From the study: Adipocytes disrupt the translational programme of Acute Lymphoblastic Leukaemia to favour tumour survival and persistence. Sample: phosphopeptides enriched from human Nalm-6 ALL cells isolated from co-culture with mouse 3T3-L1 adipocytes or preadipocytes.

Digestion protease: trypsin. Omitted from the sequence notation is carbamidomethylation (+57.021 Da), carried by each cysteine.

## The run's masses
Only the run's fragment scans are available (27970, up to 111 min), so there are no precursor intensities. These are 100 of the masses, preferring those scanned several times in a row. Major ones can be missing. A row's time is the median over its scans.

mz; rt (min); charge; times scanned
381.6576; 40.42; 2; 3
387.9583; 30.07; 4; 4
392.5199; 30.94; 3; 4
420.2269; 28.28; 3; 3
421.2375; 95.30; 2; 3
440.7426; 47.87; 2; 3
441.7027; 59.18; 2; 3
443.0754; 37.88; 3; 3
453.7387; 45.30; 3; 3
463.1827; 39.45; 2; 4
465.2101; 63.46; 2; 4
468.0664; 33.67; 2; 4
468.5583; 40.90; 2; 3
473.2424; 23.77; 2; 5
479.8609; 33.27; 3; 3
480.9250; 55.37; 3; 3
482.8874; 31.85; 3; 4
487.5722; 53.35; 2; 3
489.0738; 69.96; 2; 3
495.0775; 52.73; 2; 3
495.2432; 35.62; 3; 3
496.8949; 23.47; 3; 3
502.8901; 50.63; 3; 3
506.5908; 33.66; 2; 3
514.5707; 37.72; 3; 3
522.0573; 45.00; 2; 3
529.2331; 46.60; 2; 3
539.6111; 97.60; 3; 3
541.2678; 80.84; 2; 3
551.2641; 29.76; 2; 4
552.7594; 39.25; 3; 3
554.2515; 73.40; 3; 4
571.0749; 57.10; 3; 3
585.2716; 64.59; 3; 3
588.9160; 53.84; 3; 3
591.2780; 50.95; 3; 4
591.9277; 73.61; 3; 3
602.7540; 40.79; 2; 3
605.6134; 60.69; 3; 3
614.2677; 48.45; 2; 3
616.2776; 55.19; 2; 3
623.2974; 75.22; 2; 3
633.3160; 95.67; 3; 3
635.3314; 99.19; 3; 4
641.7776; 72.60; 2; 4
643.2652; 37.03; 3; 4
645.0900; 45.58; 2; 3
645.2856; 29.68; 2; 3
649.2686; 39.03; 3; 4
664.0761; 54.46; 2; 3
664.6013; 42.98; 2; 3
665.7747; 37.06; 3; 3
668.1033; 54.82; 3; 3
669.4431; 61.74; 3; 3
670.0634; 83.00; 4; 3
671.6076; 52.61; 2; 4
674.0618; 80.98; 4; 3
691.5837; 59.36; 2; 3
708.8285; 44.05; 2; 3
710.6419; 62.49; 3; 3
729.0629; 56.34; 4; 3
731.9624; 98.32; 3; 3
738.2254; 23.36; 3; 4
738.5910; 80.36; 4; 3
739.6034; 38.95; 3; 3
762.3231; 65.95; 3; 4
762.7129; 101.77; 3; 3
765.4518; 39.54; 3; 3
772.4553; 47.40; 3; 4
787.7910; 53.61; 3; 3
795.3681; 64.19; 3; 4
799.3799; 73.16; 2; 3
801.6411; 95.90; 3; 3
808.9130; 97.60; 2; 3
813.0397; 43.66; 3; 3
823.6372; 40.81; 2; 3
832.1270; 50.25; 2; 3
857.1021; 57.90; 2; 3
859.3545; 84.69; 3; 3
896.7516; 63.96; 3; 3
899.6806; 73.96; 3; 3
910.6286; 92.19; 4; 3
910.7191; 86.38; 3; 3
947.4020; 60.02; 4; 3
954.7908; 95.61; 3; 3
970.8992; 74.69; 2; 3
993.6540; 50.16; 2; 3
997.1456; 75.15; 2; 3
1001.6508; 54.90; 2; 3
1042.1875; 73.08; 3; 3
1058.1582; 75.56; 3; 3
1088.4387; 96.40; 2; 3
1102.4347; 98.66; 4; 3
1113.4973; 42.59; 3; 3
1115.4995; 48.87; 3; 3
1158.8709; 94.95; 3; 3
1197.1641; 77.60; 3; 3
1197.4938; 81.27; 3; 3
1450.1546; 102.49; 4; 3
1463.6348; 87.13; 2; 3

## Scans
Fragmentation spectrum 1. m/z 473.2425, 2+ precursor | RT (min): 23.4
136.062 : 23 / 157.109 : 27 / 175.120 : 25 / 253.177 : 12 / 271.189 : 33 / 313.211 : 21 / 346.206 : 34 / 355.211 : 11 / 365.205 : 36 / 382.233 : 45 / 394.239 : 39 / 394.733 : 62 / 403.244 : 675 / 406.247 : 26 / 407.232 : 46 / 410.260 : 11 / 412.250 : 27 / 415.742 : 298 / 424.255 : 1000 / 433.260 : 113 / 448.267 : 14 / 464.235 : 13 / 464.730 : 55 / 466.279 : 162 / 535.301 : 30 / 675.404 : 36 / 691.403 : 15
What it could be:
- RRS[+79.9663]PPPR	very strong
What each peak is: {"157.109": "y(1)-H2O", "175.120": "y(1)", "313.211": "b(2)", "346.206": "y(6)-H3PO4++", "382.233": "b(3)-H3PO4", "424.255": "precursor-H3PO4++", "448.267": "y(4)-H2O", "464.235": "precursor-H2O++", "464.730": "precursor-NH3++", "466.279": "y(4)", "535.301": "y(5)-H3PO4", "691.403": "y(6)-H3PO4"}

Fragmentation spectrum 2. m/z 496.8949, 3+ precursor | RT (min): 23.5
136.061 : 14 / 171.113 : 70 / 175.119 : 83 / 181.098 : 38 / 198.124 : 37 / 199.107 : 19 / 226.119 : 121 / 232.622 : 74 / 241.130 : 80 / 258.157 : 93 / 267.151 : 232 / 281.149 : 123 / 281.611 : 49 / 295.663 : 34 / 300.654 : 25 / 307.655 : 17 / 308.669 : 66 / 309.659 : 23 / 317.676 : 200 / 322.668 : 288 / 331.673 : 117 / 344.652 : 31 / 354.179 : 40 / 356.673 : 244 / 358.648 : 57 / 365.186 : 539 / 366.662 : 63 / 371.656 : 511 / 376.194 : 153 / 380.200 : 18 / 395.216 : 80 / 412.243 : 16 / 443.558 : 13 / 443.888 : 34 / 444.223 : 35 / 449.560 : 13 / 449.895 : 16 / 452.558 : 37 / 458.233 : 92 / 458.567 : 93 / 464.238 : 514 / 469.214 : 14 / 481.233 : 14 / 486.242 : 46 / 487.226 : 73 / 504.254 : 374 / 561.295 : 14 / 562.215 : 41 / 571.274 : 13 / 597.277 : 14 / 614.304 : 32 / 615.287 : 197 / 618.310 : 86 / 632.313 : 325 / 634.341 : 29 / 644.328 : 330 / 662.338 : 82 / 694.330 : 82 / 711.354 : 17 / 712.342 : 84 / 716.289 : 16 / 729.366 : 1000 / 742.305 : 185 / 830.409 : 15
What it could be:
- TRHS[+79.9663]PTPQQSNR	very strong
What each peak is: {"171.113": "int(PT-CO)", "175.119": "y(1)", "181.098": "int(PT-H2O)", "198.124": "int(PQ-CO)", "199.107": "int(PT)", "226.119": "int(PQ)", "232.622": "b(4)-H3PO4++", "241.130": "b(2)-NH3", "258.157": "b(2)", "281.149": "b(5)-H3PO4++", "281.611": "b(4)++", "307.655": "y(5)-H2O++", "331.673": "b(6)-H3PO4++", "354.179": "int(PQQ)", "356.673": "y(6)-NH3++", "365.186": "y(6)++", "371.656": "b(6)-H2O++", "376.194": "y(3)", "380.200": "b(7)-H3PO4++", "395.216": "b(3)", "464.238": "y(8)++", "486.242": "y(4)-H2O", "487.226": "y(4)-NH3", "504.254": "y(4)", "561.295": "b(5)-H3PO4", "562.215": "b(4)", "614.304": "y(5)-H2O", "615.287": "y(5)-NH3", "632.313": "y(5)", "662.338": "b(6)-H3PO4", "711.354": "y(6)-H2O", "712.342": "y(6)-NH3", "729.366": "y(6)", "742.305": "b(6)-H2O", "830.409": "y(7)"}

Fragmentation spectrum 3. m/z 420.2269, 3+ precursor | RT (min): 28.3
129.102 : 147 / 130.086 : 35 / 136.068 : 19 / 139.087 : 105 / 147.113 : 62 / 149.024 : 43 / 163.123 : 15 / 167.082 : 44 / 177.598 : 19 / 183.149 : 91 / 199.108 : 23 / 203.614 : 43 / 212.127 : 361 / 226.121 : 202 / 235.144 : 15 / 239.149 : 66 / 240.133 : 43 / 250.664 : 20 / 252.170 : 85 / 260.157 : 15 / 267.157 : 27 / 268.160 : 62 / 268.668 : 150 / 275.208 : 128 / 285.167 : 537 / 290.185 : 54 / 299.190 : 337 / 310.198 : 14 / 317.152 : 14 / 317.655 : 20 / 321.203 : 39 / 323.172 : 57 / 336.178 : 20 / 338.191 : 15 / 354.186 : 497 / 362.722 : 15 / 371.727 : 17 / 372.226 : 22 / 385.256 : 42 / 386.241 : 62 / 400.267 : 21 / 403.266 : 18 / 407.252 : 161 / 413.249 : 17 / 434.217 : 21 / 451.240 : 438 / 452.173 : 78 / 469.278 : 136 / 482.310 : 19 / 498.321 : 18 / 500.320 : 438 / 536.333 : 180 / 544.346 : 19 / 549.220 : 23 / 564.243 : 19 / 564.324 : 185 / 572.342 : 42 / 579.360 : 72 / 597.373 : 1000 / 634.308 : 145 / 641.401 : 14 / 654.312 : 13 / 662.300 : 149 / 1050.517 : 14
What it could be:
- RQS[+79.9663]PLPPQKK	very strong
What each peak is: {"129.102": "y(1)-H2O", "130.086": "y(1)-NH3", "147.113": "y(1)", "177.598": "b(3)-H3PO4++", "226.121": "int(PQ)", "250.664": "y(4)++", "267.157": "b(2)-H2O", "275.208": "y(2)", "285.167": "b(2)", "299.190": "y(5)++", "323.172": "int(PPQ)", "354.186": "b(3)-H3PO4", "385.256": "y(3)-H2O", "386.241": "y(3)-NH3", "403.266": "y(3)", "451.240": "b(4)-H3PO4", "482.310": "y(4)-H2O", "500.320": "y(4)", "549.220": "b(4)", "564.324": "b(5)-H3PO4", "597.373": "y(5)", "634.308": "a(5)", "662.300": "b(5)"}

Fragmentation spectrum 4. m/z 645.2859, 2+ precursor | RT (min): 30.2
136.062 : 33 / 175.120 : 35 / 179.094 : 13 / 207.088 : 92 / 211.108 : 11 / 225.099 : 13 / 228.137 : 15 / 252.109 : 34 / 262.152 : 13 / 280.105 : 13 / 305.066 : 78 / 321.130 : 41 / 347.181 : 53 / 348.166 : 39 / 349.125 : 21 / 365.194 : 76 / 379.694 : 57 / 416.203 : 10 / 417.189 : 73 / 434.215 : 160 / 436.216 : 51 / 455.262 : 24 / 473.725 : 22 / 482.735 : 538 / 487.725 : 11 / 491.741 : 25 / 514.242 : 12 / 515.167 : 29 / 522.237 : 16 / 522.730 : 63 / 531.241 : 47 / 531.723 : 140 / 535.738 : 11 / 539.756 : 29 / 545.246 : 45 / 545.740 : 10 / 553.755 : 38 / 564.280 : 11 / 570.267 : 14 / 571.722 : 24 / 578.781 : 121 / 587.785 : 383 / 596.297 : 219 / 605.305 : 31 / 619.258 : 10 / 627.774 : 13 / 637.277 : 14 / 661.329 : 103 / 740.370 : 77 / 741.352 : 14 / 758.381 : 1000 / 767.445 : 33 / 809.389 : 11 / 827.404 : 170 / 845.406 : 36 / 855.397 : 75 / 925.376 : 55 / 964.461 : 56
What it could be:
- LNHS[+79.9663]PPQSSSR	very strong
What each peak is: {"175.120": "y(1)", "211.108": "b(2)-NH3", "228.137": "b(2)", "252.109": "int(NH)", "262.152": "y(2)", "305.066": "int(HS[+79.9663])", "347.181": "b(3)-H2O", "348.166": "b(3)-NH3", "365.194": "b(3)", "379.694": "y(7)++", "434.215": "b(4)-H3PO4", "436.216": "y(4)", "482.735": "y(9)-H3PO4++", "515.167": "b(4)-NH3", "531.723": "y(9)++", "539.756": "y(10)-H3PO4++", "564.280": "y(5)", "596.297": "precursor-H3PO4++", "661.329": "y(6)", "740.370": "y(7)-H2O", "741.352": "y(7)-NH3", "758.381": "y(7)", "827.404": "y(8)-H3PO4", "925.376": "y(8)", "964.461": "y(9)-H3PO4"}

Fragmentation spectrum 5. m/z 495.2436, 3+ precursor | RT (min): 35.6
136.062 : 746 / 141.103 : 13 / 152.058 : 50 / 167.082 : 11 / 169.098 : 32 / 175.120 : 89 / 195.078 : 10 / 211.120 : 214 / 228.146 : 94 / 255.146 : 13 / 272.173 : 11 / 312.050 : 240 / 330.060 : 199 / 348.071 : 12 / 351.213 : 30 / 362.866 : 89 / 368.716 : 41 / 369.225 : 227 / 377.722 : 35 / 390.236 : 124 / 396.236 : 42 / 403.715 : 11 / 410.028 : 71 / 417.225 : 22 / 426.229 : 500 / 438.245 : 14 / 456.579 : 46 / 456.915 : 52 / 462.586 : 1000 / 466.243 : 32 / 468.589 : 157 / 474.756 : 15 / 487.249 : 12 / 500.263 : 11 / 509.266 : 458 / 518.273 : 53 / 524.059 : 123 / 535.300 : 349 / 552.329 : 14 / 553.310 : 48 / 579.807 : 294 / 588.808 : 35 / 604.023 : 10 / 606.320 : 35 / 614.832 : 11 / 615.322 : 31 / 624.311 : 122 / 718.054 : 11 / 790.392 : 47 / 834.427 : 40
What it could be:
- ARPAPSRDPS[+79.9663]PPR	very strong
What each peak is: {"141.103": "int(PA-CO)", "169.098": "int(PA)", "175.120": "y(1)", "211.120": "b(2)-NH3", "228.146": "b(2)", "255.146": "y(2)-NH3", "272.173": "y(2)", "351.213": "y(3)-H2O", "368.716": "b(7)++", "369.225": "y(3)", "396.236": "b(4)", "403.715": "y(7)-H3PO4++", "417.225": "b(8)-H2O++", "426.229": "b(8)++", "438.245": "y(4)-H3PO4", "462.586": "precursor-H3PO4+++", "466.243": "b(9)-NH3++", "474.756": "b(9)++", "509.266": "b(10)-H3PO4++", "535.300": "y(5)-H3PO4", "579.807": "y(11)-H3PO4++", "606.320": "b(12)-H3PO4++", "624.311": "int(PAPSRD)", "834.427": "b(8)-NH3"}

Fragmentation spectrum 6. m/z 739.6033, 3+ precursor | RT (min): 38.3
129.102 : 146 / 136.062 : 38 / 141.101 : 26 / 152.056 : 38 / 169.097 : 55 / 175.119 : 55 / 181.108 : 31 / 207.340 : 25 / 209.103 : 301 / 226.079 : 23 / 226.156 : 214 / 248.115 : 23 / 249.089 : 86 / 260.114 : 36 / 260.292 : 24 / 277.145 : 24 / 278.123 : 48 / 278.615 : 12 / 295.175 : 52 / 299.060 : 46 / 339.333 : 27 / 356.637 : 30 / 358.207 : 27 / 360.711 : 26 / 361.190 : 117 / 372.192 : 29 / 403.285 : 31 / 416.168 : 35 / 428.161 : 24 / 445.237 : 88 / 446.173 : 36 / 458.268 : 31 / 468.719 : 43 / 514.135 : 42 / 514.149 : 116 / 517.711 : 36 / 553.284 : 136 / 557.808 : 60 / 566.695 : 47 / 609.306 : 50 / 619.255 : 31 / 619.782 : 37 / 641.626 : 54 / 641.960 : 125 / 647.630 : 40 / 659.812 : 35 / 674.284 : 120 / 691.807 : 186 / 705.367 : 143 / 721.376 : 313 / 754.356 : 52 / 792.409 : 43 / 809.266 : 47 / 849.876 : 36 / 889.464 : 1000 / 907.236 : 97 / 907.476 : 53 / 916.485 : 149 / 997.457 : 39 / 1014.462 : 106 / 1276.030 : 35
What it could be:
- HAS[+79.9663]S[+79.9663]S[+79.9663]PES[+79.9663]PKPAPAPGSHR	very strong
What each peak is: {"141.101": "int(PA-CO)", "169.097": "int(PA)", "175.119": "y(1)", "181.108": "a(2)", "209.103": "b(2)", "226.156": "int(PK)", "277.145": "y(5)++", "278.123": "b(3)-H3PO4", "361.190": "y(7)++", "445.237": "y(9)++", "553.284": "y(5)", "557.808": "y(11)++", "705.367": "y(14)-H3PO4++", "721.376": "y(7)", "754.356": "y(14)++", "792.409": "y(8)", "889.464": "y(9)"}

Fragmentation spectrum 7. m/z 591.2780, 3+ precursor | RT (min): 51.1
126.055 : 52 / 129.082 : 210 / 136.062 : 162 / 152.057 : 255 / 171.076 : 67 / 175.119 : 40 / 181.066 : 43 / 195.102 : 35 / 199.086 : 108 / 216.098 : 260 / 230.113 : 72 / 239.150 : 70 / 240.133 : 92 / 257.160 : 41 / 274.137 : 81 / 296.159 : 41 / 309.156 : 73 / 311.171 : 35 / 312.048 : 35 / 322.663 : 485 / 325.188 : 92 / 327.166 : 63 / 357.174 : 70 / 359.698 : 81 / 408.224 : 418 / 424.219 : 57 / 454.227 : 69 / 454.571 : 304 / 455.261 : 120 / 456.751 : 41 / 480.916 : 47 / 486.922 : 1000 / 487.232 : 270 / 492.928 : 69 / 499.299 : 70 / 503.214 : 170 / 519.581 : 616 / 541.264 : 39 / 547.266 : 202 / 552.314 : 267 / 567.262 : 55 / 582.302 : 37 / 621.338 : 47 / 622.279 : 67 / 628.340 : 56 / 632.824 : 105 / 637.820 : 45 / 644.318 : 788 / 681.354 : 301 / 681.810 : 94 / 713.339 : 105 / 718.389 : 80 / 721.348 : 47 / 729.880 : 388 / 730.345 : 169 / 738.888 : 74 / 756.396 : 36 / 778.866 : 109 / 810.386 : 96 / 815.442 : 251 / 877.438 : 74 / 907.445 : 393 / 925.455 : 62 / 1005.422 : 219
What it could be:
- TNPPTQKPPS[+79.9663]PPMSGR	very strong
What each peak is: {"175.119": "y(1)", "216.098": "b(2)", "230.113": "int(TQ)", "257.160": "int(QK)", "274.137": "y(5)++", "296.159": "int(PPT)", "309.156": "int(NPP)", "322.663": "y(6)++", "327.166": "int(PTQ)", "357.174": "y(7)-H3PO4++", "424.219": "b(8)-NH3++", "454.227": "y(9)-H3PO4++", "455.261": "int(PTQK)", "487.232": "y(13)+++", "503.214": "y(9)++", "519.581": "y(14)+++", "547.266": "y(5)", "552.314": "int(PPTQK)", "567.262": "y(10)++", "582.302": "y(11)-H3PO4++", "622.279": "b(6)-NH3", "632.824": "y(12)-H3PO4++", "644.318": "y(6)", "681.354": "y(13)-H3PO4++", "681.810": "y(12)++", "713.339": "y(7)-H3PO4", "729.880": "y(14)-H3PO4++", "730.345": "y(13)++", "778.866": "y(14)++", "810.386": "y(8)-H3PO4", "907.445": "y(9)-H3PO4", "1005.422": "y(9)"}

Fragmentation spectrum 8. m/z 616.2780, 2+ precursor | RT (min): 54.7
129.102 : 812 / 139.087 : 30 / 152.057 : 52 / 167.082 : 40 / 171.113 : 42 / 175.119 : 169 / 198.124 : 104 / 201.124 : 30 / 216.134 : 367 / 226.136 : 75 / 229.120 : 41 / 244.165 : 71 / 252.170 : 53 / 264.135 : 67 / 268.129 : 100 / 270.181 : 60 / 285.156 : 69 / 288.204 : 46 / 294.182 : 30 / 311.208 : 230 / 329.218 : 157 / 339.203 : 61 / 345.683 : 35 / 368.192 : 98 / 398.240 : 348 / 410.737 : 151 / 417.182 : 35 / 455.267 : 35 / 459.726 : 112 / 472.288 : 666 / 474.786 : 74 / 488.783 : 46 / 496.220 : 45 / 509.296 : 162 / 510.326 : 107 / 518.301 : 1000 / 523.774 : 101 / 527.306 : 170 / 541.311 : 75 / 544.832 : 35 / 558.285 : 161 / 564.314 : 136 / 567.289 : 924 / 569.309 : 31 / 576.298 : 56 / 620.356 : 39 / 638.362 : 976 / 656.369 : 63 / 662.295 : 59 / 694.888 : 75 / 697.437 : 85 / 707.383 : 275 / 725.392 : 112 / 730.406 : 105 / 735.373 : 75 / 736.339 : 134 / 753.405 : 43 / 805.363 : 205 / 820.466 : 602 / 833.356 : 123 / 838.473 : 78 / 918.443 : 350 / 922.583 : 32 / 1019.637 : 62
What it could be:
- SKLS[+79.9663]PS[+79.9663]PSLR	very strong
What each peak is: {"175.119": "y(1)", "198.124": "b(2)-H2O", "201.124": "int(SL)", "216.134": "b(2)", "288.204": "y(2)", "311.208": "b(3)-H2O", "329.218": "b(3)", "398.240": "b(4)-H3PO4", "459.726": "y(8)-H3PO4++", "472.288": "y(4)", "496.220": "b(4)", "523.774": "y(9)-H3PO4++", "541.311": "y(5)-H3PO4", "567.289": "precursor-H3PO4++", "638.362": "y(6)-H3PO4", "662.295": "b(6)-H3PO4", "736.339": "y(6)", "805.363": "y(7)-H3PO4", "918.443": "y(8)-H3PO4"}

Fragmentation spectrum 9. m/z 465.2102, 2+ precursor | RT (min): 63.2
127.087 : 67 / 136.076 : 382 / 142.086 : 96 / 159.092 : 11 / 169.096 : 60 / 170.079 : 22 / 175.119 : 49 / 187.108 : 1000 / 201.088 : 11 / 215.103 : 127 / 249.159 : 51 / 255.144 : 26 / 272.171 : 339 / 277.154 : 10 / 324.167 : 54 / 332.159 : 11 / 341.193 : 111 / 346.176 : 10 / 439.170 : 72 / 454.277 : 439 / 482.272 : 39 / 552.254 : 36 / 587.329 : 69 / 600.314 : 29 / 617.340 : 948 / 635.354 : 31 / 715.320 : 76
What it could be:
- DVYLS[+79.9663]PR	very strong
What each peak is: {"136.076": "immonium Y", "175.119": "y(1)", "187.108": "a(2)", "215.103": "b(2)", "249.159": "int(YL-CO)", "255.144": "y(2)-NH3", "272.171": "y(2)", "277.154": "int(YL)", "341.193": "y(3)-H3PO4", "439.170": "y(3)", "454.277": "y(4)-H3PO4", "552.254": "y(4)", "617.340": "y(5)-H3PO4", "715.320": "y(5)"}

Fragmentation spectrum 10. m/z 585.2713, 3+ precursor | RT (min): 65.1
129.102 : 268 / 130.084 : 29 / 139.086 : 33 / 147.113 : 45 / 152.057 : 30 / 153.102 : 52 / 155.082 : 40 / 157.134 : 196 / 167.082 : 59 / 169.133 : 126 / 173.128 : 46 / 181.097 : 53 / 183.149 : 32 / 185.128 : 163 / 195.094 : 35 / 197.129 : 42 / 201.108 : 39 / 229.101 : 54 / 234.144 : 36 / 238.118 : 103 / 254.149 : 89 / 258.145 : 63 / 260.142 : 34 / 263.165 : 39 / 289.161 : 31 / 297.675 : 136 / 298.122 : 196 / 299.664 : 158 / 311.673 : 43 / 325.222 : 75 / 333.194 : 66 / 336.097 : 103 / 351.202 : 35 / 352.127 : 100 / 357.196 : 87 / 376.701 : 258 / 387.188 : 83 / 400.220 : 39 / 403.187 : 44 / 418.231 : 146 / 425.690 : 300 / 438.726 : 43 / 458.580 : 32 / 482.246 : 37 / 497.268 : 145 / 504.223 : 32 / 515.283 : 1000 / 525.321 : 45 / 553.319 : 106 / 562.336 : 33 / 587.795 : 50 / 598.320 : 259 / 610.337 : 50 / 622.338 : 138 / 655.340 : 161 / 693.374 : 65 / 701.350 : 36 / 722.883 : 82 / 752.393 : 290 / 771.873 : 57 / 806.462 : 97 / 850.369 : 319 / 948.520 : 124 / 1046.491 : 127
What it could be:
- LAS[+79.9663]PMKPVPGT[+79.9663]PPSSK	very strong
What each peak is: {"129.102": "y(1)-H2O", "130.084": "y(1)-NH3", "147.113": "y(1)", "155.082": "int(PG)", "157.134": "a(2)", "169.133": "int(PV-CO)", "185.128": "b(2)", "197.129": "int(PV)", "201.108": "y(4)-NH3++", "229.101": "int(PM)", "234.144": "y(2)", "254.149": "b(3)-H3PO4", "258.145": "y(5)++", "260.142": "int(MK)", "299.664": "y(6)-H3PO4++", "325.222": "int(KPV)", "336.097": "int(AS[+79.9663]P)", "351.202": "b(4)-H3PO4", "352.127": "b(3)", "357.196": "int(PMK)", "376.701": "y(8)-H3PO4++", "400.220": "y(4)-H2O", "403.187": "b(7)++", "418.231": "y(4)", "425.690": "y(8)++", "482.246": "b(5)-H3PO4", "497.268": "y(5)-H2O", "515.283": "y(5)", "553.319": "int(PMKPV)", "587.795": "y(11)++", "598.320": "y(6)-H3PO4", "610.337": "b(6)-H3PO4", "655.340": "y(7)-H3PO4", "752.393": "y(8)-H3PO4", "771.873": "y(15)-H3PO4++", "806.462": "b(8)-H3PO4", "850.369": "y(8)", "948.520": "y(10)-H3PO4", "1046.491": "y(10)"}

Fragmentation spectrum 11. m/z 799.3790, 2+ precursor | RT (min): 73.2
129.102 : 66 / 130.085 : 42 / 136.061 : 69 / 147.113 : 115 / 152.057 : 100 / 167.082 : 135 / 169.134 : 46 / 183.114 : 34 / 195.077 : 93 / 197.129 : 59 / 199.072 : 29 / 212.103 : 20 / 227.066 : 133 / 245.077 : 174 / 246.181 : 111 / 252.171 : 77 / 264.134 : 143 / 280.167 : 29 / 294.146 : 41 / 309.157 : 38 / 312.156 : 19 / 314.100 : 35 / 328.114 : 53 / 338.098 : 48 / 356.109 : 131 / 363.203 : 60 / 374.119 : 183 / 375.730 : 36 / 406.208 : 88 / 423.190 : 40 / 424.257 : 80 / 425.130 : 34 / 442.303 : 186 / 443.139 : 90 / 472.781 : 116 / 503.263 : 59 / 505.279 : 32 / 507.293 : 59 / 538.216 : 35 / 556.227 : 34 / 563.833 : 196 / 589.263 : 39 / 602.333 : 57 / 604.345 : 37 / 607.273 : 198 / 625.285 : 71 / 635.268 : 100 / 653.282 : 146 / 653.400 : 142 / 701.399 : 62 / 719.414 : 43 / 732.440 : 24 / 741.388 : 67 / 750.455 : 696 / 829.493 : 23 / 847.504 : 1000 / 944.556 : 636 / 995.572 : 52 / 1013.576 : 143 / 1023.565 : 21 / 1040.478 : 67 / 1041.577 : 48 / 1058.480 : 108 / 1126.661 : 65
What it could be:
- EDEIS[+79.9663]PPPPNPVVK	very strong
What each peak is: {"129.102": "y(1)-H2O", "130.085": "y(1)-NH3", "147.113": "y(1)", "169.134": "int(PV-CO)", "197.129": "int(PV)", "212.103": "int(PN)", "227.066": "b(2)-H2O", "245.077": "b(2)", "246.181": "y(2)", "309.157": "int(PPN)", "356.109": "b(3)-H2O", "374.119": "b(3)", "375.730": "y(7)++", "406.208": "int(PPPN)", "424.257": "y(8)++", "442.303": "y(4)", "472.781": "y(9)++", "503.263": "int(PPPPN)", "505.279": "int(PPNPV)", "507.293": "y(10)-H3PO4++", "556.227": "b(5)-H3PO4", "563.833": "y(11)-H3PO4++", "602.333": "int(PPPNPV)", "604.345": "int(PPNPVV)", "653.282": "b(6)-H3PO4", "653.400": "y(6)", "750.455": "y(7)", "847.504": "y(8)", "944.556": "y(9)", "1013.576": "y(10)-H3PO4", "1058.480": "b(10)-H3PO4", "1126.661": "y(11)-H3PO4"}

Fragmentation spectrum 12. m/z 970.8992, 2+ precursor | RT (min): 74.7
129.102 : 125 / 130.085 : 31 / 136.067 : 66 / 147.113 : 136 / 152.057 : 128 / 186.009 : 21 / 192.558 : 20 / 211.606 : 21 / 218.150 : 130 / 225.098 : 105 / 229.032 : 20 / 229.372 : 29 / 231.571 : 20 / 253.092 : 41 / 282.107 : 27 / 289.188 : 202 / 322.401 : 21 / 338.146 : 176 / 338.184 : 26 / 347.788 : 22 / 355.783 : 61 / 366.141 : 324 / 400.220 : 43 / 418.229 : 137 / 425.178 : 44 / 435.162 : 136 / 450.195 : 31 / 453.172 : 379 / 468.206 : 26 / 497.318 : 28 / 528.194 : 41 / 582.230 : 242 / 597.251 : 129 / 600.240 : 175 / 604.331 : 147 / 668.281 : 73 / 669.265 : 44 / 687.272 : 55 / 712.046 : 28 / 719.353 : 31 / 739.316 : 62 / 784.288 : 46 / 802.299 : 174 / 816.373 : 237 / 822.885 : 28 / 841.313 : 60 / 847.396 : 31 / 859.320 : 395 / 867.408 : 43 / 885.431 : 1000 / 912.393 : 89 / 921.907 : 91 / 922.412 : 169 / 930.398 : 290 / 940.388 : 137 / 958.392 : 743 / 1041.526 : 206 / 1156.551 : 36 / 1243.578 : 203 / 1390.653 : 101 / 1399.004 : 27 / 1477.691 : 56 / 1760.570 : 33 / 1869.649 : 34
What it could be:
- [+42.0106]-ADHSFSDGVPS[+79.9663]DSVEAAK	very strong
What each peak is: {"129.102": "y(1)-H2O", "130.085": "y(1)-NH3", "147.113": "y(1)", "218.150": "y(2)", "225.098": "int(HS)", "253.092": "int(DH)", "289.188": "y(3)", "338.146": "a(3)", "366.141": "b(3)", "400.220": "y(4)-H2O", "418.229": "y(4)", "425.178": "a(4)", "435.162": "b(4)-H2O", "453.172": "b(4)", "582.230": "b(5)-H2O", "600.240": "b(5)", "604.331": "y(6)", "669.265": "b(6)-H2O", "687.272": "b(6)", "719.353": "y(7)", "784.288": "b(7)-H2O", "802.299": "b(7)", "841.313": "b(8)-H2O", "859.320": "b(8)", "885.431": "y(9)-H3PO4", "921.907": "precursor-H3PO4++", "922.412": "precursor-H3PO4++ 13C", "930.398": "a(9)", "958.392": "b(9)", "1041.526": "y(11)-H3PO4", "1156.551": "y(12)-H3PO4", "1243.578": "y(13)-H3PO4", "1390.653": "y(14)-H3PO4", "1477.691": "y(15)-H3PO4"}

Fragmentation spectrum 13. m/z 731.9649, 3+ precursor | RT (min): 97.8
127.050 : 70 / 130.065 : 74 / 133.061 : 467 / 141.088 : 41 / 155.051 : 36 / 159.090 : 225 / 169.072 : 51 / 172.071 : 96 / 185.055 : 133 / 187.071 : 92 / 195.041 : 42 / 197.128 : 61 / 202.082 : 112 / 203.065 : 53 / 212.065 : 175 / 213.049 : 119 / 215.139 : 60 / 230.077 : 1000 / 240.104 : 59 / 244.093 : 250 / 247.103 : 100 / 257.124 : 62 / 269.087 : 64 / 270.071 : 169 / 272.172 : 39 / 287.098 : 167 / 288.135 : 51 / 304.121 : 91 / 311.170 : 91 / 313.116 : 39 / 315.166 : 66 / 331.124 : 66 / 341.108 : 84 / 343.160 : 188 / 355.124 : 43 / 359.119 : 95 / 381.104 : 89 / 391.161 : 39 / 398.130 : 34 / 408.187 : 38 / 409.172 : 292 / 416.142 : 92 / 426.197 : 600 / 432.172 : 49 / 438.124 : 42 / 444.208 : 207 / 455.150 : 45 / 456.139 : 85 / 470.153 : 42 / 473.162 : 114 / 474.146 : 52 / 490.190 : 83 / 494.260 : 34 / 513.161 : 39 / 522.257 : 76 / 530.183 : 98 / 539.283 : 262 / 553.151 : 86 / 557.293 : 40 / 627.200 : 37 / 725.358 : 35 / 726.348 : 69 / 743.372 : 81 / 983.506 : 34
What it could be:
- DNLTLWTSDQQDDDGGEGNN	strong
What each peak is: {"133.061": "y(1)", "159.090": "immonium W", "172.071": "int(GN)", "185.055": "int(SD-H2O)", "187.071": "int(GE)", "197.128": "int(LT-H2O)", "202.082": "a(2)", "203.065": "int(SD)", "212.065": "b(2)-H2O", "213.049": "b(2)-NH3", "215.139": "int(LT)", "230.077": "b(2)", "244.093": "int(DQ)", "247.103": "y(2)", "257.124": "int(QQ)", "287.098": "y(3)-NH3", "288.135": "int(WT)", "304.121": "y(3)", "313.116": "int(SDQ-H2O)", "315.166": "a(3)", "331.124": "int(SDQ)", "343.160": "b(3)", "359.119": "int(QDD)", "416.142": "y(4)-NH3", "426.197": "b(4)-H2O", "432.172": "int(TSDQ)", "444.208": "b(4)", "473.162": "y(5)-NH3", "474.146": "int(QDDD)", "490.190": "y(5)", "530.183": "y(6)-NH3", "539.283": "b(5)-H2O", "557.293": "b(5)", "725.358": "b(6)-H2O", "726.348": "b(6)-NH3", "743.372": "b(6)"}

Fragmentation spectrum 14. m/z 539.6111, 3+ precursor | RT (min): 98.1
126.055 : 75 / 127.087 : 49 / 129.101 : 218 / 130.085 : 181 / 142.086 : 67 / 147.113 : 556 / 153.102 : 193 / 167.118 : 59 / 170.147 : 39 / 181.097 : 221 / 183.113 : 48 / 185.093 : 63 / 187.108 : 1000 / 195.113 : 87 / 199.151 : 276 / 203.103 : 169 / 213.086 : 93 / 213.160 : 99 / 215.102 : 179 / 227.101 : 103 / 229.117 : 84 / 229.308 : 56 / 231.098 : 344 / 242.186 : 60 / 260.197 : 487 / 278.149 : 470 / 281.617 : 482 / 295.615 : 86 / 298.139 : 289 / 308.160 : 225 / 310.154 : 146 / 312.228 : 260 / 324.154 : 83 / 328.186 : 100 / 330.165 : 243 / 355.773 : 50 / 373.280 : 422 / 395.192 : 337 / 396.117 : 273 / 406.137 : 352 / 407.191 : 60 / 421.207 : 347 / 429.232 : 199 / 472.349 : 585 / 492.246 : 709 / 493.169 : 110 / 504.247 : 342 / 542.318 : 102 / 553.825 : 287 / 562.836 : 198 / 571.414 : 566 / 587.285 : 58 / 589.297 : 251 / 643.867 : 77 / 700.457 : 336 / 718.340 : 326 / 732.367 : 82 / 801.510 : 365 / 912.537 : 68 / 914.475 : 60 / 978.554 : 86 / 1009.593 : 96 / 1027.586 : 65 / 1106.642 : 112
What it could be:
- DVT[+79.9663]PPPETEVVLIK	very strong
What each peak is: {"129.101": "y(1)-H2O", "130.085": "y(1)-NH3", "147.113": "y(1)", "167.118": "int(PP-CO)", "187.108": "a(2)", "195.113": "int(PP)", "203.103": "int(ET-CO)", "213.086": "int(ET-H2O)", "213.160": "int(VL)", "215.102": "b(2)", "227.101": "int(PE)", "229.117": "int(EV)", "231.098": "int(ET)", "242.186": "y(2)-H2O", "260.197": "y(2)", "298.139": "b(3)-H3PO4", "312.228": "int(VVL)", "324.154": "int(PPE)", "328.186": "int(EVV)", "330.165": "int(TEV)", "373.280": "y(3)", "395.192": "b(4)-H3PO4", "396.117": "b(3)", "421.207": "int(PPPE)", "429.232": "int(TEVV)", "472.349": "y(4)", "492.246": "b(5)-H3PO4", "493.169": "b(4)", "553.825": "y(10)-H2O++", "562.836": "y(10)++", "571.414": "y(5)", "589.297": "b(6)-H3PO4", "700.457": "y(6)", "718.340": "b(7)-H3PO4", "801.510": "y(7)", "912.537": "y(8)-H2O", "1009.593": "y(9)-H2O", "1106.642": "y(10)-H2O"}

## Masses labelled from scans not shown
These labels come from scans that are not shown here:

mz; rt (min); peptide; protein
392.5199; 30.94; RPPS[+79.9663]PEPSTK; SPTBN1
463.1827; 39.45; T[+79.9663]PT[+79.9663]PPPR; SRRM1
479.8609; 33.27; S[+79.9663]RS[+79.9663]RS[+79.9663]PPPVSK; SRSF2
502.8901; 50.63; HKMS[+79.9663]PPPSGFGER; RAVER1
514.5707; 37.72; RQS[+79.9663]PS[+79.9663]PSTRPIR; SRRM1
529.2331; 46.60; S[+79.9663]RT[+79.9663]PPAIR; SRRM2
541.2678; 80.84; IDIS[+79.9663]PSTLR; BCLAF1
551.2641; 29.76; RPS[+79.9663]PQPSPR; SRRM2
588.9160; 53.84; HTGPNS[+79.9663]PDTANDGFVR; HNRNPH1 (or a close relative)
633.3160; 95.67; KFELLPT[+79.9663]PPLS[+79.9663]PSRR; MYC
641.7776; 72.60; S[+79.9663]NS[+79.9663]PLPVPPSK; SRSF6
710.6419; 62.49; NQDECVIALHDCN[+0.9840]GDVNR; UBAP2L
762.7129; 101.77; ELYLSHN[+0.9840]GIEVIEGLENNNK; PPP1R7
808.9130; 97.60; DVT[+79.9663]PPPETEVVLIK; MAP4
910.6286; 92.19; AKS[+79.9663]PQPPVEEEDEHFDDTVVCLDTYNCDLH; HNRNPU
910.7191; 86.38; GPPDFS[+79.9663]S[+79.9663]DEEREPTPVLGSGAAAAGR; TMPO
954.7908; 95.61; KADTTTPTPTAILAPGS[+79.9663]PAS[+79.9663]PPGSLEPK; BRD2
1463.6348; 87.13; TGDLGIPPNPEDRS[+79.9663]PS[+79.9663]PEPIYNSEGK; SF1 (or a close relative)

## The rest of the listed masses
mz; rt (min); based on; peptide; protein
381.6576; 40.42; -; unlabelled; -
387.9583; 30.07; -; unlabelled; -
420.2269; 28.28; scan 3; RQS[+79.9663]PLPPQKK; SET
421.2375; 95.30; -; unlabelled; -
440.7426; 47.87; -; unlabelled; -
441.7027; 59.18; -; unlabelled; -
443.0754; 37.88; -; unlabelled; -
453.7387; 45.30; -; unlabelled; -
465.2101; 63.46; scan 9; DVYLS[+79.9663]PR; RBMX (or a close relative)
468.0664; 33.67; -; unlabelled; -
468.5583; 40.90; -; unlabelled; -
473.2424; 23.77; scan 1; RRS[+79.9663]PPPR; SRSF3 (or a close relative)
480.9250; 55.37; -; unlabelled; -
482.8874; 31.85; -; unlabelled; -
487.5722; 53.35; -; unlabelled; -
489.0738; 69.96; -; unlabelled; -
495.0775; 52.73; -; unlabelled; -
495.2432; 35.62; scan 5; ARPAPSRDPS[+79.9663]PPR; NOM1
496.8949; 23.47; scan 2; TRHS[+79.9663]PTPQQSNR; SRRM1
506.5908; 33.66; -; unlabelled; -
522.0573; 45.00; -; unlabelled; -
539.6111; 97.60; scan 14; DVT[+79.9663]PPPETEVVLIK; MAP4
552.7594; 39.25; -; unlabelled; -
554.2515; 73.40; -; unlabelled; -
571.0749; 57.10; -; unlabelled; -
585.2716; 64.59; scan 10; LAS[+79.9663]PMKPVPGT[+79.9663]PPSSK; MED1
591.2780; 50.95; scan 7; TNPPTQKPPS[+79.9663]PPMSGR; ABI1
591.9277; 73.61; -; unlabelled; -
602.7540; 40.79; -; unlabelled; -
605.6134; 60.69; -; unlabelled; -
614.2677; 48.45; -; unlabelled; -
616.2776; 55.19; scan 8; SKLS[+79.9663]PS[+79.9663]PSLR; ZC3H13
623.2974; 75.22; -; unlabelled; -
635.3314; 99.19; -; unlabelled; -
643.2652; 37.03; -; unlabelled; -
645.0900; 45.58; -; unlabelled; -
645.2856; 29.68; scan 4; LNHS[+79.9663]PPQSSSR; RBM26
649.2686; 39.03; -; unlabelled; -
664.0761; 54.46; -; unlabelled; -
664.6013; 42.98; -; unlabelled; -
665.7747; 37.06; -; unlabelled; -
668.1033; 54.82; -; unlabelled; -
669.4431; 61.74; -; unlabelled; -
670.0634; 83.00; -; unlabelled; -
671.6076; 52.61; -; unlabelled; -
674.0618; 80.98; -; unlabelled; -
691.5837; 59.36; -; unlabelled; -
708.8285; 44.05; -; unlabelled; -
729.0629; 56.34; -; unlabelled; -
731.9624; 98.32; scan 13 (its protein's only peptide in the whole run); DNLTLWTSDQQDDDGGEGNN; YWHAG (rests on one peptide)
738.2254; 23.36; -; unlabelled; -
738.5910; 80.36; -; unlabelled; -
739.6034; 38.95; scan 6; HAS[+79.9663]S[+79.9663]S[+79.9663]PES[+79.9663]PKPAPAPGSHR; SRRM2
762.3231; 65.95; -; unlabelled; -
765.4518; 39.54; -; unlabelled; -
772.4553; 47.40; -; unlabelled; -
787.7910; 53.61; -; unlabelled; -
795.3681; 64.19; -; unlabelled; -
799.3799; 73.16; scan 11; EDEIS[+79.9663]PPPPNPVVK; PRKAR1A
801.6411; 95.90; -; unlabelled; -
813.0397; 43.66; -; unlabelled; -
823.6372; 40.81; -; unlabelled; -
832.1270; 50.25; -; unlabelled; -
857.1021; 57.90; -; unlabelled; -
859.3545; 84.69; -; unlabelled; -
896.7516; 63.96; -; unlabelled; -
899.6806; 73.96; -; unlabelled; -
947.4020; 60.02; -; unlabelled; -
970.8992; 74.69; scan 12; [+42.0106]-ADHSFSDGVPS[+79.9663]DSVEAAK; NAP1L4
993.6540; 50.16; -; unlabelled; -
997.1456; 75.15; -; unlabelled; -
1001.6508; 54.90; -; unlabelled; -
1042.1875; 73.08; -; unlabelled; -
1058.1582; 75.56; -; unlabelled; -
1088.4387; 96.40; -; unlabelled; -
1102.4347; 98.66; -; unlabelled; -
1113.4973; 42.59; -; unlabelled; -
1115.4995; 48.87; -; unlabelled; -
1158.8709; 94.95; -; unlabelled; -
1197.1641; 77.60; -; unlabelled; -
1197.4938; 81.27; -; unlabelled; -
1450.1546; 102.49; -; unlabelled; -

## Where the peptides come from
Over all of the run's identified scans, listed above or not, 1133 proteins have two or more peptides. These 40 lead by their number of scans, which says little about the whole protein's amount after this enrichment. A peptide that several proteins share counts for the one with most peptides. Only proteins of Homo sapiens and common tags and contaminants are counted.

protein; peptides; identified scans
Serine/arginine repetitive matrix protein 2 (SRRM2, Q9UQ35); 86; 231
Serine/arginine repetitive matrix protein 1 (SRRM1, Q8IYB3); 46; 196
Nucleophosmin (NPM1, P06748); 27; 105
Bcl-2-associated transcription factor 1 (BCLAF1, Q9NYF8); 26; 88
Thyroid hormone receptor-associated protein 3 (THRAP3, Q9Y2W1); 24; 54
Chromosome alignment-maintaining phosphoprotein 1 (CHAMP1, Q96JM3); 20; 54
Retinoblastoma-associated protein (RB1, P06400); 16; 49
Enolase 1 (ENO1, P00924, Saccharomyces cerevisiae), a common contaminant; 20; 46
CapZ-interacting protein (RCSD1, Q6JBY9); 13; 46
Nuclear ubiquitous casein and cyclin-dependent kinase substrate 1 (NUCKS1, Q9H1E3); 14; 45
Transcription intermediary factor 1-beta (TRIM28, Q13263); 11; 45
Serine protease 1 (PRSS1, P00760, Bos taurus), a common contaminant; 21; 44
TP53-binding protein 1 (TP53BP1, Q12888); 25; 41
Treacle protein (TCOF1, Q13428); 21; 37
Heat shock protein HSP 90-alpha (HSP90AA1, P07900); 26; 35
Apoptotic chromatin condensation inducer in the nucleus (ACIN1, Q9UKV3); 20; 35
Zinc finger CCCH domain-containing protein 13 (ZC3H13, Q5T200); 20; 34
Heterogeneous nuclear ribonucleoprotein U (HNRNPU, Q00839); 11; 32
Serine/arginine-rich splicing factor 6 (SRSF6, Q13247); 7; 32
AT-rich interactive domain-containing protein 1A (ARID1A, O14497); 12; 31
Coiled-coil domain-containing protein 86 (CCDC86, Q9H6F5); 8; 30
Nucleolin (NCL, P19338); 17; 29
Heterogeneous nuclear ribonucleoproteins C1/C2 (HNRNPC, P07910); 8; 28
Transformer-2 protein homolog alpha (TRA2A, Q13595); 7; 28
DNA topoisomerase 2-beta (TOP2B, Q02880); 10; 27
Stathmin (STMN1, P16949); 8; 27
Actin, cytoplasmic 1 (ACTB, P60709); 15; 25
Tubulin alpha-1B chain (TUBA1B, P68363) (or a close relative); 15; 25
Protein LSM14 homolog A (LSM14A, Q8ND56); 10; 25
Interferon regulatory factor 2-binding protein 2 (IRF2BP2, Q7Z5L9); 8; 25
Heat shock cognate 71 kDa protein (HSPA8, P11142); 17; 24
Heat shock protein HSP 90-beta (HSP90AB1, P08238); 13; 24
Nuclear mitotic apparatus protein 1 (NUMA1, Q14980); 11; 24
Microtubule-associated protein 1B (MAP1B, P46821); 16; 23
La-related protein 1 (LARP1, Q6PKG0); 16; 23
Ubiquitin-associated protein 2-like (UBAP2L, Q14157); 8; 23
Zinc finger CCCH domain-containing protein 4 (ZC3H4, Q9UPT8); 6; 23
Protein IWS1 homolog (IWS1, Q96ST2); 13; 22
Chromodomain-helicase-DNA-binding protein 4 (CHD4, Q14839); 9; 22
RNA-binding protein 14 (RBM14, Q96PK6); 8; 22